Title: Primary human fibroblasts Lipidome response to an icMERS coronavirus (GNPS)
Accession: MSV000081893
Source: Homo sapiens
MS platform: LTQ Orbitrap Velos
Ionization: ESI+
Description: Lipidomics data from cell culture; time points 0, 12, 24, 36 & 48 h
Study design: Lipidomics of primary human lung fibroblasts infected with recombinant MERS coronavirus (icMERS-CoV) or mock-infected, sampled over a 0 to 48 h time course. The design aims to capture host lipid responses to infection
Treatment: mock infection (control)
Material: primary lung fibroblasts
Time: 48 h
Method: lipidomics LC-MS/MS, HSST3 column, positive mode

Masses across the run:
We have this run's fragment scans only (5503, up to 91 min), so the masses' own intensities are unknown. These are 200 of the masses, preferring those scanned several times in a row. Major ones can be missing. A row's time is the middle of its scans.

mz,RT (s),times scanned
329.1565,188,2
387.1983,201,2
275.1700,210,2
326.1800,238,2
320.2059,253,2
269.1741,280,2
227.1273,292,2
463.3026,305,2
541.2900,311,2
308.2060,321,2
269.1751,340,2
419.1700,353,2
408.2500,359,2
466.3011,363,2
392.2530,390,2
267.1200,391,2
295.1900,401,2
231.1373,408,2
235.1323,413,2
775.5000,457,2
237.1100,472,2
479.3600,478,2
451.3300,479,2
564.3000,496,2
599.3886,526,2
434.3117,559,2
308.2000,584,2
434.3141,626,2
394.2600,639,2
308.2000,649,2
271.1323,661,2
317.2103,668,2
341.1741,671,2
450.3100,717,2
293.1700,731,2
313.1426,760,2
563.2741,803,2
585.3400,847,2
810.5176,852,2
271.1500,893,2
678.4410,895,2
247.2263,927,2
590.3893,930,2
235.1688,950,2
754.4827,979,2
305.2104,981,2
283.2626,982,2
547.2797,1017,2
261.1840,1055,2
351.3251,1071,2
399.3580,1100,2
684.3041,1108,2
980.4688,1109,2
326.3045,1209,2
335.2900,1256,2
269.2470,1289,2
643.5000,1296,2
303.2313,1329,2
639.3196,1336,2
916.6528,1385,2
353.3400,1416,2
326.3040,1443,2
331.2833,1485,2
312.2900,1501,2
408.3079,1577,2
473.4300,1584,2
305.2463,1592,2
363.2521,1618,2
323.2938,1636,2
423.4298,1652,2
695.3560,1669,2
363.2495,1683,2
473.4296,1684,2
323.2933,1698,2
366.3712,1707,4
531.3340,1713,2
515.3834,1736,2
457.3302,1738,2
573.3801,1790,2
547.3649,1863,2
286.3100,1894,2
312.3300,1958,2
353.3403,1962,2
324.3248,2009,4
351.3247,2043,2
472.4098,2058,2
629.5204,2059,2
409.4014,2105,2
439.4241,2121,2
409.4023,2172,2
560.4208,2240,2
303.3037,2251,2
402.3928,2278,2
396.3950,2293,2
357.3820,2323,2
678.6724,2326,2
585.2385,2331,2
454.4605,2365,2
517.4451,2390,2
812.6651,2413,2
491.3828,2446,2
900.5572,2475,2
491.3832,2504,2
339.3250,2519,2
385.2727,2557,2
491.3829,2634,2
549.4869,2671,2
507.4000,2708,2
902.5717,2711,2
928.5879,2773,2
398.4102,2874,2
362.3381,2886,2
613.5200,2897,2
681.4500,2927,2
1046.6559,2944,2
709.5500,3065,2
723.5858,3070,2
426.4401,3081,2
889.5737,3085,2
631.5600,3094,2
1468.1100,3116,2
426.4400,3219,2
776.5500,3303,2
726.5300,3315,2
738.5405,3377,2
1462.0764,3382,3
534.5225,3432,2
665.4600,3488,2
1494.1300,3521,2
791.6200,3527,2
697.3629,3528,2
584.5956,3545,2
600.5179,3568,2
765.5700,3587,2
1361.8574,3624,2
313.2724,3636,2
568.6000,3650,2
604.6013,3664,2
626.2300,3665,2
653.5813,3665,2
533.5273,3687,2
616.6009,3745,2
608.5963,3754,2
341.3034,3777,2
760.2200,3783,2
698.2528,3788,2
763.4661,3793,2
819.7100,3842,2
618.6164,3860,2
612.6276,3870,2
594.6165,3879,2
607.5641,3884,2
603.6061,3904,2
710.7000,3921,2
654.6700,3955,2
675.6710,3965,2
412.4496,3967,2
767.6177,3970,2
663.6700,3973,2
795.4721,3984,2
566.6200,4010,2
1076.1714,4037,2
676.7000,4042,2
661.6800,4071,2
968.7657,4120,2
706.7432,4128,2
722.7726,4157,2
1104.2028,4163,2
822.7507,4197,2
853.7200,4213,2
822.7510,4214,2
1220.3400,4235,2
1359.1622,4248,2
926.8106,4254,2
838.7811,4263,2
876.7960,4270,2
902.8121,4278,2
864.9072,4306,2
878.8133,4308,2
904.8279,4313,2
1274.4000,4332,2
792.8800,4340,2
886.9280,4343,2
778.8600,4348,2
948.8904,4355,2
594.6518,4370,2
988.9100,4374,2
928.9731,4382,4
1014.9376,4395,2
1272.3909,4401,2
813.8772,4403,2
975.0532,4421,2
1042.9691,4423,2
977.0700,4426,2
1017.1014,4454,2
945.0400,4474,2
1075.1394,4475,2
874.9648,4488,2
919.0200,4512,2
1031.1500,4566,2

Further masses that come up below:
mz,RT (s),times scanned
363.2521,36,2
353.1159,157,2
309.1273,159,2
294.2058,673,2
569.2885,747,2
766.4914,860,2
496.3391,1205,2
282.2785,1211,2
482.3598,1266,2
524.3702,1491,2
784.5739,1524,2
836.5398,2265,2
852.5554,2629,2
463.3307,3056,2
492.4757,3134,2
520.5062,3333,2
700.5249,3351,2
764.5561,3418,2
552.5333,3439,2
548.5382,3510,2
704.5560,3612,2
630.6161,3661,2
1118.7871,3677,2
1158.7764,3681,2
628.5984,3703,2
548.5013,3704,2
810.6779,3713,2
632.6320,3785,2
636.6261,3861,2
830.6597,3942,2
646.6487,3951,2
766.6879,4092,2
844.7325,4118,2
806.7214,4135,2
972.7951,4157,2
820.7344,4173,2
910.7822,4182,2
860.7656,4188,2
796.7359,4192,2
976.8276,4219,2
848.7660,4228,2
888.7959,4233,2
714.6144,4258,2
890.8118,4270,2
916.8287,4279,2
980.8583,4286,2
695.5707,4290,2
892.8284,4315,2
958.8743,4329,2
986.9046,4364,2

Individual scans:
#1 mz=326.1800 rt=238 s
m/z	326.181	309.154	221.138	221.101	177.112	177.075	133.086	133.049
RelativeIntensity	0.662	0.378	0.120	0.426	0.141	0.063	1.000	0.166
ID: Tentatively 1,3,6,9,12,15,18-heptaoxacycloicosan-2-one, O=C1OCCOCCOCCOCCOCCOCCO1 (C13H24O8, [M+NH4]+). Confidence 0.70.
Candidates for C13H24O8 [M+NH4]+, with the chance of each:
  1,3,6,9,12,15,18-heptaoxacycloicosan-2-one, O=C1OCCOCCOCCOCCOCCOCCO1, p=70%
  1,4,7,10,13,16-hexaoxacyclooctadecane-2-carboxylic acid, O=C(O)C1COCCOCCOCCOCCOCCO1, p=5%
  other, p=25%
Annotated peaks:
  133.049 = C5H9O4+ (loss of C8H19NO4)
  133.086 = C6H13O3+ (loss of C7H15NO5)
  177.075 = C7H13O5+ (loss of C6H15NO3)
  177.112 = C8H17O4+ (loss of C5H11NO4)
  221.101 = C9H17O6+ (loss of C4H11NO2)
  221.138 = C10H21O5+ (loss of C3H7NO3)
  309.154 = C13H25O8+ (loss of NH3)
  326.181 = precursor

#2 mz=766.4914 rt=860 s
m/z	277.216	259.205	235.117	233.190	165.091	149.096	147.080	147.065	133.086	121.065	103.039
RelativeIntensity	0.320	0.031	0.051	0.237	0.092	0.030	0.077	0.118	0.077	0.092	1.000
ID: [M+NH4]+ of C38H68O14; a weak lead is CCCCCCCCc1ccc(OCCOCCOCCOCCOCCOCCOCCOCCOCCOCCOCCOCC(=O)O)cc1 or something close to it. Confidence 0.51.
Candidates for C38H68O14 [M+NH4]+, with the chance of each:
  CCCCCCCCc1ccc(OCCOCCOCCOCCOCCOCCOCCOCCOCCOCCOCCOCC(=O)O)cc1, p=20%
  CC(C)(C)CC(C)(C)c1ccc(OCCOCCOCCOCCOCCOCCOCCOCCOCCOCCOCCOCC(=O)O)cc1 (in silico), p=13%
  other, p=67%
Annotated peaks:
  103.039 = C4H7O3+
  121.065 = C8H9O+
  133.086 = C6H13O3+
  147.065 = C6H11O4+
  147.080 = C10H11O+
  165.091 = C10H13O2+
  233.190 = C16H25O+
  235.117 = C10H19O6+
  277.216 = C18H29O2+

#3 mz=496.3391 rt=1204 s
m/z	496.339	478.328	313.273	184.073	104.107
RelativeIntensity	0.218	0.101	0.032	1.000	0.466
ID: Fragments are those of a lysophosphatidylcholine. Mass fits LPC 16:0, C24H50NO7P, as [M+H]+.
Annotated peaks:
  104.107 = C5H14NO+
  184.073 = C5H15NO4P+
  478.328 = C24H49NO6P+ (loss of H2O)
  496.339 = precursor

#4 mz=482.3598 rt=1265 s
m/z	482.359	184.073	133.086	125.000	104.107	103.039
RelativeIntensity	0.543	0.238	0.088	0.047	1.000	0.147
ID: A weak lead: LPC O-16:0, C24H52NO6P, [M+H]+. Confidence 0.66.
Annotated peaks:
  103.039 = C4H7O3+
  104.107 = C5H14NO+
  125.000 = C2H6O4P+
  184.073 = C5H15NO4P+
  482.359 = precursor

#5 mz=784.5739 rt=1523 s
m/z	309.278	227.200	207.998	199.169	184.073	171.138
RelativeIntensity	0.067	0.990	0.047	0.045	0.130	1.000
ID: [M+NH4]+ of C40H78O13; probably CCCCCCCCCCCC(=O)OCCOCCOCCOCCOCCOCCOCCOCCOCCOCCOC(=O)CCCCCCC or a near isomer. Confidence 0.72. Class: Glycerolipids.
Annotated peaks:
  171.138 = C10H19O2+
  199.169 = C12H23O2+
  227.200 = C14H27O2+
  309.278 = C20H37O2+

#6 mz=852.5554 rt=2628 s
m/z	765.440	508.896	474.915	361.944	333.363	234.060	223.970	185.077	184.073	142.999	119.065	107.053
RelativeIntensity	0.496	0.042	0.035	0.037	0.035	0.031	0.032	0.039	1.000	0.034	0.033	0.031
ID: [M+H]+ of PC 42:11, C50H78NO8P (rule-based lipid annotation).
Annotated peaks:
  184.073 = C5H15NO4P+

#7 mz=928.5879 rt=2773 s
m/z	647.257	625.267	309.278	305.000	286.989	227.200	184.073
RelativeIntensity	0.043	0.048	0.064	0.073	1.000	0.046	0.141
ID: A weak lead: PI 40:6, C49H83O13P, [M+NH4]+. This scan alone may not settle the call. Confidence 0.69.
Annotated peaks:
  184.073 = C5H15NO4P+
  227.200 = C14H27O2+
  309.278 = C20H37O2+

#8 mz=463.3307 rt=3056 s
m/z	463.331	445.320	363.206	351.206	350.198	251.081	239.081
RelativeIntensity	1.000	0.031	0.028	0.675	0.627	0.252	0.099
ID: [M+H]+ of C30H42N2O2; a weak lead is 1,4-bis(octylamino)anthracene-9,10-dione, CCCCCCCCNc1ccc(NCCCCCCCC)c2c1C(=O)c1ccccc1C2=O or something close to it. Confidence 0.52.
Candidates for C30H42N2O2 [M+H]+, with the chance of each:
  1,4-bis(octylamino)anthracene-9,10-dione, CCCCCCCCNc1ccc(NCCCCCCCC)c2c1C(=O)c1ccccc1C2=O, p=20%
  1,4-bis(2-ethylhexylamino)anthracene-9,10-dione, CCCCC(CC)CNc1ccc(NCC(CC)CCCC)c2c1C(=O)c1ccccc1C2=O, p=20%
  other, p=60%
Annotated peaks:
  239.081 = C14H11N2O2+
  251.081 = C15H11N2O2+
  350.198 = C22H26N2O2+•
  351.206 = C22H27N2O2+ (loss of C8H16)
  363.206 = C23H27N2O2+ (loss of C7H16)
  445.320 = C30H41N2O+ (loss of H2O)
  463.331 = precursor

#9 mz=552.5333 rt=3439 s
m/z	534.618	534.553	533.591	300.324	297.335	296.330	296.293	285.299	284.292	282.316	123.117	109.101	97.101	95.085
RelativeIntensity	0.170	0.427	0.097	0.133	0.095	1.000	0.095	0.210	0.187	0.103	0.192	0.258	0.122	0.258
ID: A weak lead: Cer 35:1;O2, C35H69NO3, [M+H]+. Confidence 0.61.
Annotated peaks:
  95.085 = C7H11+
  97.101 = C7H13+
  109.101 = C8H13+
  123.117 = C9H15+
  282.316 = C19H40N+
  296.293 = C19H38NO+
  296.330 = C20H42N+
  300.324 = C19H42NO+

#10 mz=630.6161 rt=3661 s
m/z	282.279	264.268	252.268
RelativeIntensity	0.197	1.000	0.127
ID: [M+H-H2O]+ of Cer 18:1;O2/24:1, C42H81NO3 (rule-based lipid annotation).
Annotated peaks:
  252.268 = C17H34N+
  264.268 = C18H34N+
  282.279 = C18H36NO+

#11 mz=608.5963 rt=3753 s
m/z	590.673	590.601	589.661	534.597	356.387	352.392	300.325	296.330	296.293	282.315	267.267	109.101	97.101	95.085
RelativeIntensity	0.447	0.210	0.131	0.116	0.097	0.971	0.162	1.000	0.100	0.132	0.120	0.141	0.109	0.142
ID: Likely the lipid Cer 39:1;O2 (C39H77NO3, [M+H]+). Confidence 0.75.
Annotated peaks:
  95.085 = C7H11+
  97.101 = C7H13+
  109.101 = C8H13+
  267.267 = C18H35O+
  282.315 = C19H40N+
  296.293 = C19H38NO+
  296.330 = C20H42N+
  300.325 = C19H42NO+
  352.392 = C24H50N+
  356.387 = C23H50NO+
  534.597 = C37H76N+ (loss of C2H2O3)

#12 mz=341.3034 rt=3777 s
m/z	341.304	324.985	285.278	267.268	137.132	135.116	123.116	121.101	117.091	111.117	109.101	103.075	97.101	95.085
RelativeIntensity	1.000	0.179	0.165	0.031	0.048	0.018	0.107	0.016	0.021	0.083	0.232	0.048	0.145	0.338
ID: Likely the lipid MG 18:0 (C21H42O4, [M+H-H2O]+). Confidence 0.82.
Annotated peaks:
  95.085 = C7H11+
  97.101 = C7H13+
  103.075 = C5H11O2+
  109.101 = C8H13+
  111.117 = C8H15+
  117.091 = C6H13O2+
  121.101 = C9H13+
  123.116 = C9H15+
  135.116 = C10H15+
  137.132 = C10H17+
  267.268 = C18H35O+ (loss of C3H6O2)
  285.278 = C18H37O2+ (loss of C3H4O)
  341.304 = precursor

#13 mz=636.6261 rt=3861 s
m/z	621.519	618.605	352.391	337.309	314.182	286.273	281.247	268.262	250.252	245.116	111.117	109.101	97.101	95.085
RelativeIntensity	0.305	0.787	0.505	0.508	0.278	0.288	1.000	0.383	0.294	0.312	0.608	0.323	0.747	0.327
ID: Likely the lipid Cer 41:1;O2 (C41H81NO3, [M+H]+). Confidence 0.90.
Annotated peaks:
  95.085 = C7H11+
  97.101 = C7H13+
  109.101 = C8H13+
  111.117 = C8H15+
  250.252 = C17H32N+
  268.262 = C17H34NO+
  281.247 = C18H33O2+
  286.273 = C17H36NO2+
  337.309 = C22H41O2+
  352.391 = C24H50N+

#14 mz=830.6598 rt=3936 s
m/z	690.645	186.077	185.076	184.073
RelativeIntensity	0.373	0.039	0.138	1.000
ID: Level 3: PC 39:1 | C47H92NO8P | [M+H]+. Sum composition; the individual chains are not resolved.
Annotated peaks:
  184.073 = C5H15NO4P+

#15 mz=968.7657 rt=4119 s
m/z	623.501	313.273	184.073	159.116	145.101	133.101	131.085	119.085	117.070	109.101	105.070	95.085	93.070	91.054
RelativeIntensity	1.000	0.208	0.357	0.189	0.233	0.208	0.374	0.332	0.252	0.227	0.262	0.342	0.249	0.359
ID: [M+NH4]+ of TG 60:12, C63H98O6 (rule-based lipid annotation).
Annotated peaks:
  91.054 = C7H7+
  93.070 = C7H9+
  95.085 = C7H11+
  105.070 = C8H9+
  109.101 = C8H13+
  117.070 = C9H9+
  119.085 = C9H11+
  131.085 = C10H11+
  133.101 = C10H13+
  145.101 = C11H13+
  159.116 = C12H15+
  313.273 = C19H37O3+
  623.501 = C41H67O4+

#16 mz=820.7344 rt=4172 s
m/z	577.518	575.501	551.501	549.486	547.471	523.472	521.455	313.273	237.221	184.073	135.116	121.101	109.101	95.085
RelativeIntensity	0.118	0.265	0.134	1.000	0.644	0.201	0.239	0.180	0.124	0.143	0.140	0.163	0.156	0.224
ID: [M+NH4]+ of TG 48:2, C51H94O6 (rule-based lipid annotation).
Annotated peaks:
  95.085 = C7H11+
  109.101 = C8H13+
  121.101 = C9H13+
  135.116 = C10H15+
  237.221 = C16H29O+
  313.273 = C19H37O3+
  521.455 = C33H61O4+
  523.472 = C33H63O4+
  547.471 = C35H63O4+
  549.486 = C35H65O4+
  551.501 = C35H67O4+
  575.501 = C37H67O4+
  577.518 = C37H69O4+

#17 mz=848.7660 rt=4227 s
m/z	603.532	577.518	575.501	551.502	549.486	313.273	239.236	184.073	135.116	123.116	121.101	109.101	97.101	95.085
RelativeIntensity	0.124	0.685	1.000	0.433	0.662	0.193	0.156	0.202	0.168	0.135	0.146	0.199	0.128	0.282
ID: [M+NH4]+ of TG 50:2, C53H98O6 (rule-based lipid annotation).
Annotated peaks:
  95.085 = C7H11+
  97.101 = C7H13+
  109.101 = C8H13+
  121.101 = C9H13+
  123.116 = C9H15+
  135.116 = C10H15+
  239.236 = C16H31O+
  313.273 = C19H37O3+
  549.486 = C35H65O4+
  551.502 = C35H67O4+
  575.501 = C37H67O4+
  577.518 = C37H69O4+
  603.532 = C39H71O4+

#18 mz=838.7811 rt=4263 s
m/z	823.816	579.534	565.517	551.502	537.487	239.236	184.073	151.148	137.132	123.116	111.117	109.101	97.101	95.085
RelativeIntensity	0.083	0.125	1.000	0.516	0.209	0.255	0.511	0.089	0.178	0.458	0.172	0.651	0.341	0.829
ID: Lipid: TG 49:0 (C52H100O6, [M+NH4]+).
Annotated peaks:
  95.085 = C7H11+
  97.101 = C7H13+
  109.101 = C8H13+
  111.117 = C8H15+
  123.116 = C9H15+
  137.132 = C10H17+
  151.148 = C11H19+
  239.236 = C16H31O+
  537.487 = C34H65O4+
  551.502 = C35H67O4+
  565.517 = C36H69O4+
  579.534 = C37H71O4+

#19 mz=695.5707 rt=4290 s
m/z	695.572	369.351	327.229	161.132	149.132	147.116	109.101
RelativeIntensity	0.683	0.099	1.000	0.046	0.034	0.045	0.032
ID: Likely the lipid CE 20:4 (C47H76O2, [M+Na]+). Confidence 0.80.
Annotated peaks:
  147.116 = C11H15+
  161.132 = C12H17+
  327.229 = C20H32NaO2+
  369.351 = C27H45+
  695.572 = precursor

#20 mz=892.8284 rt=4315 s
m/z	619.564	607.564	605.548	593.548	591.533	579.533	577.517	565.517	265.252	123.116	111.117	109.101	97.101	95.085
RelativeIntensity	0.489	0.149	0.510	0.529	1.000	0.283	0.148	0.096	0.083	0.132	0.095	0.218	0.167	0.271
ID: Lipid: TG 53:1 (C56H106O6, [M+NH4]+).
Annotated peaks:
  95.085 = C7H11+
  97.101 = C7H13+
  109.101 = C8H13+
  111.117 = C8H15+
  123.116 = C9H15+
  265.252 = C18H33O+
  565.517 = C36H69O4+
  577.517 = C37H69O4+
  579.533 = C37H71O4+
  591.533 = C38H71O4+
  593.548 = C38H73O4+
  605.548 = C39H73O4+
  607.564 = C39H75O4+
  619.564 = C40H75O4+

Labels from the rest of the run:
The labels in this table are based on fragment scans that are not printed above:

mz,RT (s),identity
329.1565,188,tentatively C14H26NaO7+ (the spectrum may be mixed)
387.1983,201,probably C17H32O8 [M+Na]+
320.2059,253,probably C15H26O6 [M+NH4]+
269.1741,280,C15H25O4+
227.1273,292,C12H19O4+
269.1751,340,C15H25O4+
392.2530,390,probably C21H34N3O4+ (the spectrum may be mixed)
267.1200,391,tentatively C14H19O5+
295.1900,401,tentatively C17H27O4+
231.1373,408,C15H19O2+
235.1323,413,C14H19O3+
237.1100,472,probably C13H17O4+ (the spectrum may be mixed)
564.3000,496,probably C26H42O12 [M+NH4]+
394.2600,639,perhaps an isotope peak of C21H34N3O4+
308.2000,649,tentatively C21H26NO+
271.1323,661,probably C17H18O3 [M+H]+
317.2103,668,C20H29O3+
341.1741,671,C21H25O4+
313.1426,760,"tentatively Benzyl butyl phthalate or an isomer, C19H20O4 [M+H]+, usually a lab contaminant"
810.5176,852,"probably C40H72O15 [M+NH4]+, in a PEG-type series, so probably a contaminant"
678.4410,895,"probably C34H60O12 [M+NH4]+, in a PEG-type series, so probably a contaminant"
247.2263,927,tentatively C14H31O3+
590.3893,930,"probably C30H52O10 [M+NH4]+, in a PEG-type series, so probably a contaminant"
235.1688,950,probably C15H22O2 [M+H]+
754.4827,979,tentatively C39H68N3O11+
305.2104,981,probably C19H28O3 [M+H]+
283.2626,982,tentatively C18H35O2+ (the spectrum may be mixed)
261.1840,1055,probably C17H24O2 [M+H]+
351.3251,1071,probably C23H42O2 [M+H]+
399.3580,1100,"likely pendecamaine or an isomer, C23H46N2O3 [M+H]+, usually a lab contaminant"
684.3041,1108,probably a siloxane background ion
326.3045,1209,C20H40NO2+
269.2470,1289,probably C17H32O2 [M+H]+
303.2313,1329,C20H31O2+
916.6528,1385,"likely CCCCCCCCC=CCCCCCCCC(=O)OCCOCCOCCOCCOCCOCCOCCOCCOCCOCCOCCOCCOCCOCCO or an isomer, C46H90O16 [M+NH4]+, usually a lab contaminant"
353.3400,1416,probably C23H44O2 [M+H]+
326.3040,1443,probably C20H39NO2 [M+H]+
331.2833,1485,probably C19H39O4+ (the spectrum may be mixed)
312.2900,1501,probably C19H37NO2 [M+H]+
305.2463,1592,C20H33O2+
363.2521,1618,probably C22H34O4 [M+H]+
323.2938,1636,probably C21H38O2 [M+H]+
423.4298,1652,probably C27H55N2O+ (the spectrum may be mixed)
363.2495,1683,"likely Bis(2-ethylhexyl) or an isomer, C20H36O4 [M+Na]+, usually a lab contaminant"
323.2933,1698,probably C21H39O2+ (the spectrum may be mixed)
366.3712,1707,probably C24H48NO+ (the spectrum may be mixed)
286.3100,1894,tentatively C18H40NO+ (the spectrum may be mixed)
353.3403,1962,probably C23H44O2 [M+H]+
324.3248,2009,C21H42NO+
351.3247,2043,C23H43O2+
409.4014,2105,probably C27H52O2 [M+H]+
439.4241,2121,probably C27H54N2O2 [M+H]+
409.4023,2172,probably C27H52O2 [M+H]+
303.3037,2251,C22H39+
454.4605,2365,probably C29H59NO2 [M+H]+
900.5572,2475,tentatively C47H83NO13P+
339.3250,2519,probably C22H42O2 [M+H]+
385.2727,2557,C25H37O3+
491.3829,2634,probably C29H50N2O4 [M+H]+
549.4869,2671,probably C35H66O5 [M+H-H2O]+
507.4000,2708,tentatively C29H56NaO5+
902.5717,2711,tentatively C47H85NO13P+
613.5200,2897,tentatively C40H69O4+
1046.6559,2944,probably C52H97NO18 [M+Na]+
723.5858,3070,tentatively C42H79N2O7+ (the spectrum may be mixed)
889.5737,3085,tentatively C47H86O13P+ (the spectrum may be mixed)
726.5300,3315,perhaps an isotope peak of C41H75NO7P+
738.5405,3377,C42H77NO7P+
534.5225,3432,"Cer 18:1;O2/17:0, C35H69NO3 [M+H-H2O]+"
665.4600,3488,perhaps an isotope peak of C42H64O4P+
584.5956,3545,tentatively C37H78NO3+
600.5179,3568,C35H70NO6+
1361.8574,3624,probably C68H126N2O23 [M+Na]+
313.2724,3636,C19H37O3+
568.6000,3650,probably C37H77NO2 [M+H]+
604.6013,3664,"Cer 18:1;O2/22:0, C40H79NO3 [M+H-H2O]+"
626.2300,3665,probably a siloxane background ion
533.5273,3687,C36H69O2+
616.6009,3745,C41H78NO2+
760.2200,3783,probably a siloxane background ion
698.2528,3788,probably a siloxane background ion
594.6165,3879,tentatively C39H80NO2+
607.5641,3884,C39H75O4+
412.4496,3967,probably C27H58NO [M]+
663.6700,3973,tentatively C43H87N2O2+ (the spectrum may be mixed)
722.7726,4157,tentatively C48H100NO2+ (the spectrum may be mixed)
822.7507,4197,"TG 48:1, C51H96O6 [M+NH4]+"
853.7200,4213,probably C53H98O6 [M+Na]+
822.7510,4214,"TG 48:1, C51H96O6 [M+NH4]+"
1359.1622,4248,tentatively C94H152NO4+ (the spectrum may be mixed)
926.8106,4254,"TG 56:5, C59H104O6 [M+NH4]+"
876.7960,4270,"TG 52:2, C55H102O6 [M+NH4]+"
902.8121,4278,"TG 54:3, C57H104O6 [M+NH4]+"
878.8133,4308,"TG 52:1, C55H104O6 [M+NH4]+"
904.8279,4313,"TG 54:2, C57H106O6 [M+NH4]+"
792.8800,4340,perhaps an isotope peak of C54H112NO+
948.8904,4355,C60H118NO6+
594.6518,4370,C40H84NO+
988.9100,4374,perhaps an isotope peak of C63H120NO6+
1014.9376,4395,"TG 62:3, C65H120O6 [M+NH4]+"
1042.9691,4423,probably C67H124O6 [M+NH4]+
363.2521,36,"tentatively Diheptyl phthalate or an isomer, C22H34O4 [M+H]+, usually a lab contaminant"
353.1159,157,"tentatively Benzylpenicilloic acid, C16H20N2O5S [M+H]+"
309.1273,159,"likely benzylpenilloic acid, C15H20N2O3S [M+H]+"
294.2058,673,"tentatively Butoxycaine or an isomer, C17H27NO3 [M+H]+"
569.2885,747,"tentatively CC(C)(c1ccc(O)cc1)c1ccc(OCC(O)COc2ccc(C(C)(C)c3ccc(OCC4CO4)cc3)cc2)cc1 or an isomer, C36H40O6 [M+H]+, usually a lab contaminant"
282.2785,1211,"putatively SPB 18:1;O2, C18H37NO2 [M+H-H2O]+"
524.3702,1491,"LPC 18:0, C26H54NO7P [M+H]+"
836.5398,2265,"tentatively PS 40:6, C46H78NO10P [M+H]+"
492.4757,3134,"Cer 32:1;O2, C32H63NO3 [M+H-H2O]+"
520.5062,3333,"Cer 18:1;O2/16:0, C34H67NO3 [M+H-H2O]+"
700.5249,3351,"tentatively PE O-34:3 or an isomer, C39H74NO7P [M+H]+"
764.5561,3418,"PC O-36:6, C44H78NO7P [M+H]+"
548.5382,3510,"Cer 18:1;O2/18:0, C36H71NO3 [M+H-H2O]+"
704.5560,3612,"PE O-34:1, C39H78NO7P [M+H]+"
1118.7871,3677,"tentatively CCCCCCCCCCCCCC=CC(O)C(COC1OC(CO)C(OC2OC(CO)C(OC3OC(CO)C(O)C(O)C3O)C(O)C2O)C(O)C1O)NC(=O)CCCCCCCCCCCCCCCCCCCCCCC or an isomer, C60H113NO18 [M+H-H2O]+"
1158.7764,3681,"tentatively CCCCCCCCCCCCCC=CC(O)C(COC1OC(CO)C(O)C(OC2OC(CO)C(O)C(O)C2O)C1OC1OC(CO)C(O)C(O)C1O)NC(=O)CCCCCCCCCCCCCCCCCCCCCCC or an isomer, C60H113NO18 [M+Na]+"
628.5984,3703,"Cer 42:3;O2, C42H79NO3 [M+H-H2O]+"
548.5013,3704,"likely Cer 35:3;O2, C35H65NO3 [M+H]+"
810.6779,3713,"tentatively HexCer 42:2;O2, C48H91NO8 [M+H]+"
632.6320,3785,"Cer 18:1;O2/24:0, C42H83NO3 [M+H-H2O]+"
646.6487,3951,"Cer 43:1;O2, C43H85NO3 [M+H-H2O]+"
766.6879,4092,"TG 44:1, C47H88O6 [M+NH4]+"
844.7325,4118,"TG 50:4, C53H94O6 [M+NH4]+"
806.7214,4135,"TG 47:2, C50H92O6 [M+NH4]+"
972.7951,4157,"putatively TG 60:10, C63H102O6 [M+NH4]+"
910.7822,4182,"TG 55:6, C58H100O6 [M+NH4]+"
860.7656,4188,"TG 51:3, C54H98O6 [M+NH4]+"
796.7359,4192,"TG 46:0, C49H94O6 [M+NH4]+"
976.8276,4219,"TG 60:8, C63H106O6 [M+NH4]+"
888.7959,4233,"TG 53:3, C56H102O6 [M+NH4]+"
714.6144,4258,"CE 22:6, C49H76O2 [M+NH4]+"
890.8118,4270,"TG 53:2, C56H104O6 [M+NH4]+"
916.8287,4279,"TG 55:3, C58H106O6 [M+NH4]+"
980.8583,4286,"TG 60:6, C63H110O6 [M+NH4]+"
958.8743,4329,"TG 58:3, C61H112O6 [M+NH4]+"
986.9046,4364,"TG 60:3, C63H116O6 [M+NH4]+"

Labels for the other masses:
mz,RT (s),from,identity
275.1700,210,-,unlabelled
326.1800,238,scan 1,"tentatively 1,3,6,9,12,15,18-heptaoxacycloicosan-2-one, C13H24O8 [M+NH4]+, usually a lab contaminant"
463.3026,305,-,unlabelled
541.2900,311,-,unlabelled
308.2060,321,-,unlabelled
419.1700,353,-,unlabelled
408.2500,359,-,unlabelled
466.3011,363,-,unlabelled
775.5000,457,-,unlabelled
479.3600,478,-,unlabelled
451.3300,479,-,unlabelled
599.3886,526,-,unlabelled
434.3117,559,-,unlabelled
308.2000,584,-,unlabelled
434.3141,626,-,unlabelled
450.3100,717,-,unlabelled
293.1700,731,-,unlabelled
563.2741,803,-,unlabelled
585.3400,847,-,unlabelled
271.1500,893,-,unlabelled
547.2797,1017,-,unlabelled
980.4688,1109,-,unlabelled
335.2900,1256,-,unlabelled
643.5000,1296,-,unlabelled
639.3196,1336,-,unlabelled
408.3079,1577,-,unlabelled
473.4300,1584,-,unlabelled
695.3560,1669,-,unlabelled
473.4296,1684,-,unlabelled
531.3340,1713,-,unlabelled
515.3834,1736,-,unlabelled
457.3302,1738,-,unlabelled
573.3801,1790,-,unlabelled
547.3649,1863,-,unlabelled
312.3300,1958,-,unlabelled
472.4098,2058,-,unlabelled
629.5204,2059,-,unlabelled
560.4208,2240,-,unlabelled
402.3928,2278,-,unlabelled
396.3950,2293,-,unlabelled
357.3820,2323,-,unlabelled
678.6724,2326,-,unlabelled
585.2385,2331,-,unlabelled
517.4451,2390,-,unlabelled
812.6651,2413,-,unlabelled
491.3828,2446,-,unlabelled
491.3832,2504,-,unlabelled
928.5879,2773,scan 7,"tentatively PI 40:6, C49H83O13P [M+NH4]+"
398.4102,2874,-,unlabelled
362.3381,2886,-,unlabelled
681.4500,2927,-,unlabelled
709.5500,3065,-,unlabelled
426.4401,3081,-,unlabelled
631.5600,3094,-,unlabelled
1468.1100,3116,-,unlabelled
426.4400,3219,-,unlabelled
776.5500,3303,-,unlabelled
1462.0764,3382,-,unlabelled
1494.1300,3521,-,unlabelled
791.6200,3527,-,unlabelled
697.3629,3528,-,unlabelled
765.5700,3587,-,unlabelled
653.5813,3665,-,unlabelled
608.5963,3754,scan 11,"likely Cer 39:1;O2, C39H77NO3 [M+H]+"
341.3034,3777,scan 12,"likely MG 18:0, C21H42O4 [M+H-H2O]+"
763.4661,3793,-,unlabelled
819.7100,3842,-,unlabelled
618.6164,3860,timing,probably [M+H-H2O]+ of the molecule that gives 636.6261 (likely Cer 41:1;O2)
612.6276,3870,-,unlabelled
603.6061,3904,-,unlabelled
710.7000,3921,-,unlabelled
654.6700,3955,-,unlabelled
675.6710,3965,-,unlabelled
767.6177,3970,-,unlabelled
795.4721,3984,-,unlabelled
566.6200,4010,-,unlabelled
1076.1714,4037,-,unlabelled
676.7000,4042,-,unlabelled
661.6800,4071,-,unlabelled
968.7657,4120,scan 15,"TG 60:12, C63H98O6 [M+NH4]+"
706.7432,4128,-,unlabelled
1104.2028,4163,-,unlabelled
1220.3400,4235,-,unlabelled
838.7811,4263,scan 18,"TG 49:0, C52H100O6 [M+NH4]+"
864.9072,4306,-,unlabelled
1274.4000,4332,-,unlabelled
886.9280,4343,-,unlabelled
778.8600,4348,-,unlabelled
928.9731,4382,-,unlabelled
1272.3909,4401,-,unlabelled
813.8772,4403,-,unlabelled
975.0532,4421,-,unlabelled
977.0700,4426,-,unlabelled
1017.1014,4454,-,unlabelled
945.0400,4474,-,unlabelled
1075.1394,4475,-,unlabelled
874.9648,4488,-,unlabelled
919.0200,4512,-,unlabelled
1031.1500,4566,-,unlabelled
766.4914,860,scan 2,"tentatively CCCCCCCCc1ccc(OCCOCCOCCOCCOCCOCCOCCOCCOCCOCCOCCOCC(=O)O)cc1 or an isomer, C38H68O14 [M+NH4]+, usually a lab contaminant"
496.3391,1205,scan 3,"LPC 16:0, C24H50NO7P [M+H]+"
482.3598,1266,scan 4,"tentatively LPC O-16:0, C24H52NO6P [M+H]+"
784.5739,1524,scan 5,"likely CCCCCCCCCCCC(=O)OCCOCCOCCOCCOCCOCCOCCOCCOCCOCCOC(=O)CCCCCCC or an isomer, C40H78O13 [M+NH4]+, usually a lab contaminant"
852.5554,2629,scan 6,"PC 42:11, C50H78NO8P [M+H]+"
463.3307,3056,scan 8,"tentatively 1,4-bis(octylamino)anthracene-9,10-dione or an isomer, C30H42N2O2 [M+H]+, usually a lab contaminant"
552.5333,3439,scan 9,"tentatively Cer 35:1;O2, C35H69NO3 [M+H]+"
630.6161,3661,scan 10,"Cer 18:1;O2/24:1, C42H81NO3 [M+H-H2O]+"
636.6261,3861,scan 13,"likely Cer 41:1;O2, C41H81NO3 [M+H]+"
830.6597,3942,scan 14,"PC 39:1, C47H92NO8P [M+H]+"
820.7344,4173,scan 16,"TG 48:2, C51H94O6 [M+NH4]+"
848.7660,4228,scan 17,"TG 50:2, C53H98O6 [M+NH4]+"
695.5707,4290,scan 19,"likely CE 20:4, C47H76O2 [M+Na]+"
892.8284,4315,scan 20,"TG 53:1, C56H106O6 [M+NH4]+"

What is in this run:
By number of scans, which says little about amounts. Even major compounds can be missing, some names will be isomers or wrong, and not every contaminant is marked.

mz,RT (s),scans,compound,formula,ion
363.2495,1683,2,"likely Bis(2-ethylhexyl) or an isomer, usually a lab contaminant",C20H36O4,[M+Na]+
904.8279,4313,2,TG 54:2,C57H106O6,[M+NH4]+
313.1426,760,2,"tentatively Benzyl butyl phthalate or an isomer, usually a lab contaminant",C19H20O4,[M+H]+
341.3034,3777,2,likely MG 18:0,C21H42O4,[M+H-H2O]+
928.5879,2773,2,tentatively PI 40:6,C49H83O13P,[M+NH4]+
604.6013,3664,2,Cer 18:1;O2/22:0,C40H79NO3,[M+H-H2O]+
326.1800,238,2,"tentatively 1,3,6,9,12,15,18-heptaoxacycloicosan-2-one, usually a lab contaminant",C13H24O8,[M+NH4]+
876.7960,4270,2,TG 52:2,C55H102O6,[M+NH4]+
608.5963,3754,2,likely Cer 39:1;O2,C39H77NO3,[M+H]+
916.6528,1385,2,"likely CCCCCCCCC=CCCCCCCCC(=O)OCCOCCOCCOCCOCCOCCOCCOCCOCCOCCOCCOCCOCCOCCO or an isomer, usually a lab contaminant",C46H90O16,[M+NH4]+
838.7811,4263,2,TG 49:0,C52H100O6,[M+NH4]+
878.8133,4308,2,TG 52:1,C55H104O6,[M+NH4]+
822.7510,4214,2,TG 48:1,C51H96O6,[M+NH4]+
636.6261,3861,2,likely Cer 41:1;O2,C41H81NO3,[M+H]+
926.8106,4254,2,TG 56:5,C59H104O6,[M+NH4]+
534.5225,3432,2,Cer 18:1;O2/17:0,C35H69NO3,[M+H-H2O]+
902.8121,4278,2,TG 54:3,C57H104O6,[M+NH4]+
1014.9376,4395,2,TG 62:3,C65H120O6,[M+NH4]+
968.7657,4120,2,TG 60:12,C63H98O6,[M+NH4]+
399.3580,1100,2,"likely pendecamaine or an isomer, usually a lab contaminant",C23H46N2O3,[M+H]+
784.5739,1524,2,"likely CCCCCCCCCCCC(=O)OCCOCCOCCOCCOCCOCCOCCOCCOCCOCCOC(=O)CCCCCCC or an isomer, usually a lab contaminant",C40H78O13,[M+NH4]+
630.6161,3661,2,Cer 18:1;O2/24:1,C42H81NO3,[M+H-H2O]+
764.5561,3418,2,PC O-36:6,C44H78NO7P,[M+H]+
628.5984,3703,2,Cer 42:3;O2,C42H79NO3,[M+H-H2O]+
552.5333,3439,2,tentatively Cer 35:1;O2,C35H69NO3,[M+H]+
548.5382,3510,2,Cer 18:1;O2/18:0,C36H71NO3,[M+H-H2O]+
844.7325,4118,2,TG 50:4,C53H94O6,[M+NH4]+
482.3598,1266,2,tentatively LPC O-16:0,C24H52NO6P,[M+H]+
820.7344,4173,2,TG 48:2,C51H94O6,[M+NH4]+
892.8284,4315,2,TG 53:1,C56H106O6,[M+NH4]+
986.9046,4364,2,TG 60:3,C63H116O6,[M+NH4]+
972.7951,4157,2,putatively TG 60:10,C63H102O6,[M+NH4]+
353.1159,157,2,tentatively Benzylpenicilloic acid,C16H20N2O5S,[M+H]+
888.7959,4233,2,TG 53:3,C56H102O6,[M+NH4]+
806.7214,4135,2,TG 47:2,C50H92O6,[M+NH4]+
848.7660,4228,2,TG 50:2,C53H98O6,[M+NH4]+
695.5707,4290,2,likely CE 20:4,C47H76O2,[M+Na]+
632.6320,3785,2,Cer 18:1;O2/24:0,C42H83NO3,[M+H-H2O]+
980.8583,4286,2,TG 60:6,C63H110O6,[M+NH4]+
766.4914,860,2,"tentatively CCCCCCCCc1ccc(OCCOCCOCCOCCOCCOCCOCCOCCOCCOCCOCCOCC(=O)O)cc1 or an isomer, usually a lab contaminant",C38H68O14,[M+NH4]+
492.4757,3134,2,Cer 32:1;O2,C32H63NO3,[M+H-H2O]+
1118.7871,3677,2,tentatively CCCCCCCCCCCCCC=CC(O)C(COC1OC(CO)C(OC2OC(CO)C(OC3OC(CO)C(O)C(O)C3O)C(O)C2O)C(O)C1O)NC(=O)CCCCCCCCCCCCCCCCCCCCCCC or an isomer,C60H113NO18,[M+H-H2O]+
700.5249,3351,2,tentatively PE O-34:3 or an isomer,C39H74NO7P,[M+H]+
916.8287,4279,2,TG 55:3,C58H106O6,[M+NH4]+
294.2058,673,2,tentatively Butoxycaine or an isomer,C17H27NO3,[M+H]+
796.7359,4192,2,TG 46:0,C49H94O6,[M+NH4]+
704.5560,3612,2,PE O-34:1,C39H78NO7P,[M+H]+
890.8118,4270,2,TG 53:2,C56H104O6,[M+NH4]+
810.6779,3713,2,tentatively HexCer 42:2;O2,C48H91NO8,[M+H]+
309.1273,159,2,likely benzylpenilloic acid,C15H20N2O3S,[M+H]+
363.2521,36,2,"tentatively Diheptyl phthalate or an isomer, usually a lab contaminant",C22H34O4,[M+H]+
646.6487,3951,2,Cer 43:1;O2,C43H85NO3,[M+H-H2O]+
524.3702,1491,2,LPC 18:0,C26H54NO7P,[M+H]+
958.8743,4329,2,TG 58:3,C61H112O6,[M+NH4]+
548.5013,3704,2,likely Cer 35:3;O2,C35H65NO3,[M+H]+
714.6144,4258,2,CE 22:6,C49H76O2,[M+NH4]+
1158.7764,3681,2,tentatively CCCCCCCCCCCCCC=CC(O)C(COC1OC(CO)C(O)C(OC2OC(CO)C(O)C(O)C2O)C1OC1OC(CO)C(O)C(O)C1O)NC(=O)CCCCCCCCCCCCCCCCCCCCCCC or an isomer,C60H113NO18,[M+Na]+
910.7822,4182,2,TG 55:6,C58H100O6,[M+NH4]+
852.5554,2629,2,PC 42:11,C50H78NO8P,[M+H]+
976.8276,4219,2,TG 60:8,C63H106O6,[M+NH4]+
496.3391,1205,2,LPC 16:0,C24H50NO7P,[M+H]+
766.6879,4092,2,TG 44:1,C47H88O6,[M+NH4]+
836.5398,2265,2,tentatively PS 40:6,C46H78NO10P,[M+H]+
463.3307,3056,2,"tentatively 1,4-bis(octylamino)anthracene-9,10-dione or an isomer, usually a lab contaminant",C30H42N2O2,[M+H]+
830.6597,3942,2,PC 39:1,C47H92NO8P,[M+H]+
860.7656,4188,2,TG 51:3,C54H98O6,[M+NH4]+
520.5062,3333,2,Cer 18:1;O2/16:0,C34H67NO3,[M+H-H2O]+
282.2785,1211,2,putatively SPB 18:1;O2,C18H37NO2,[M+H-H2O]+
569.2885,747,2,"tentatively CC(C)(c1ccc(O)cc1)c1ccc(OCC(O)COc2ccc(C(C)(C)c3ccc(OCC4CO4)cc3)cc2)cc1 or an isomer, usually a lab contaminant",C36H40O6,[M+H]+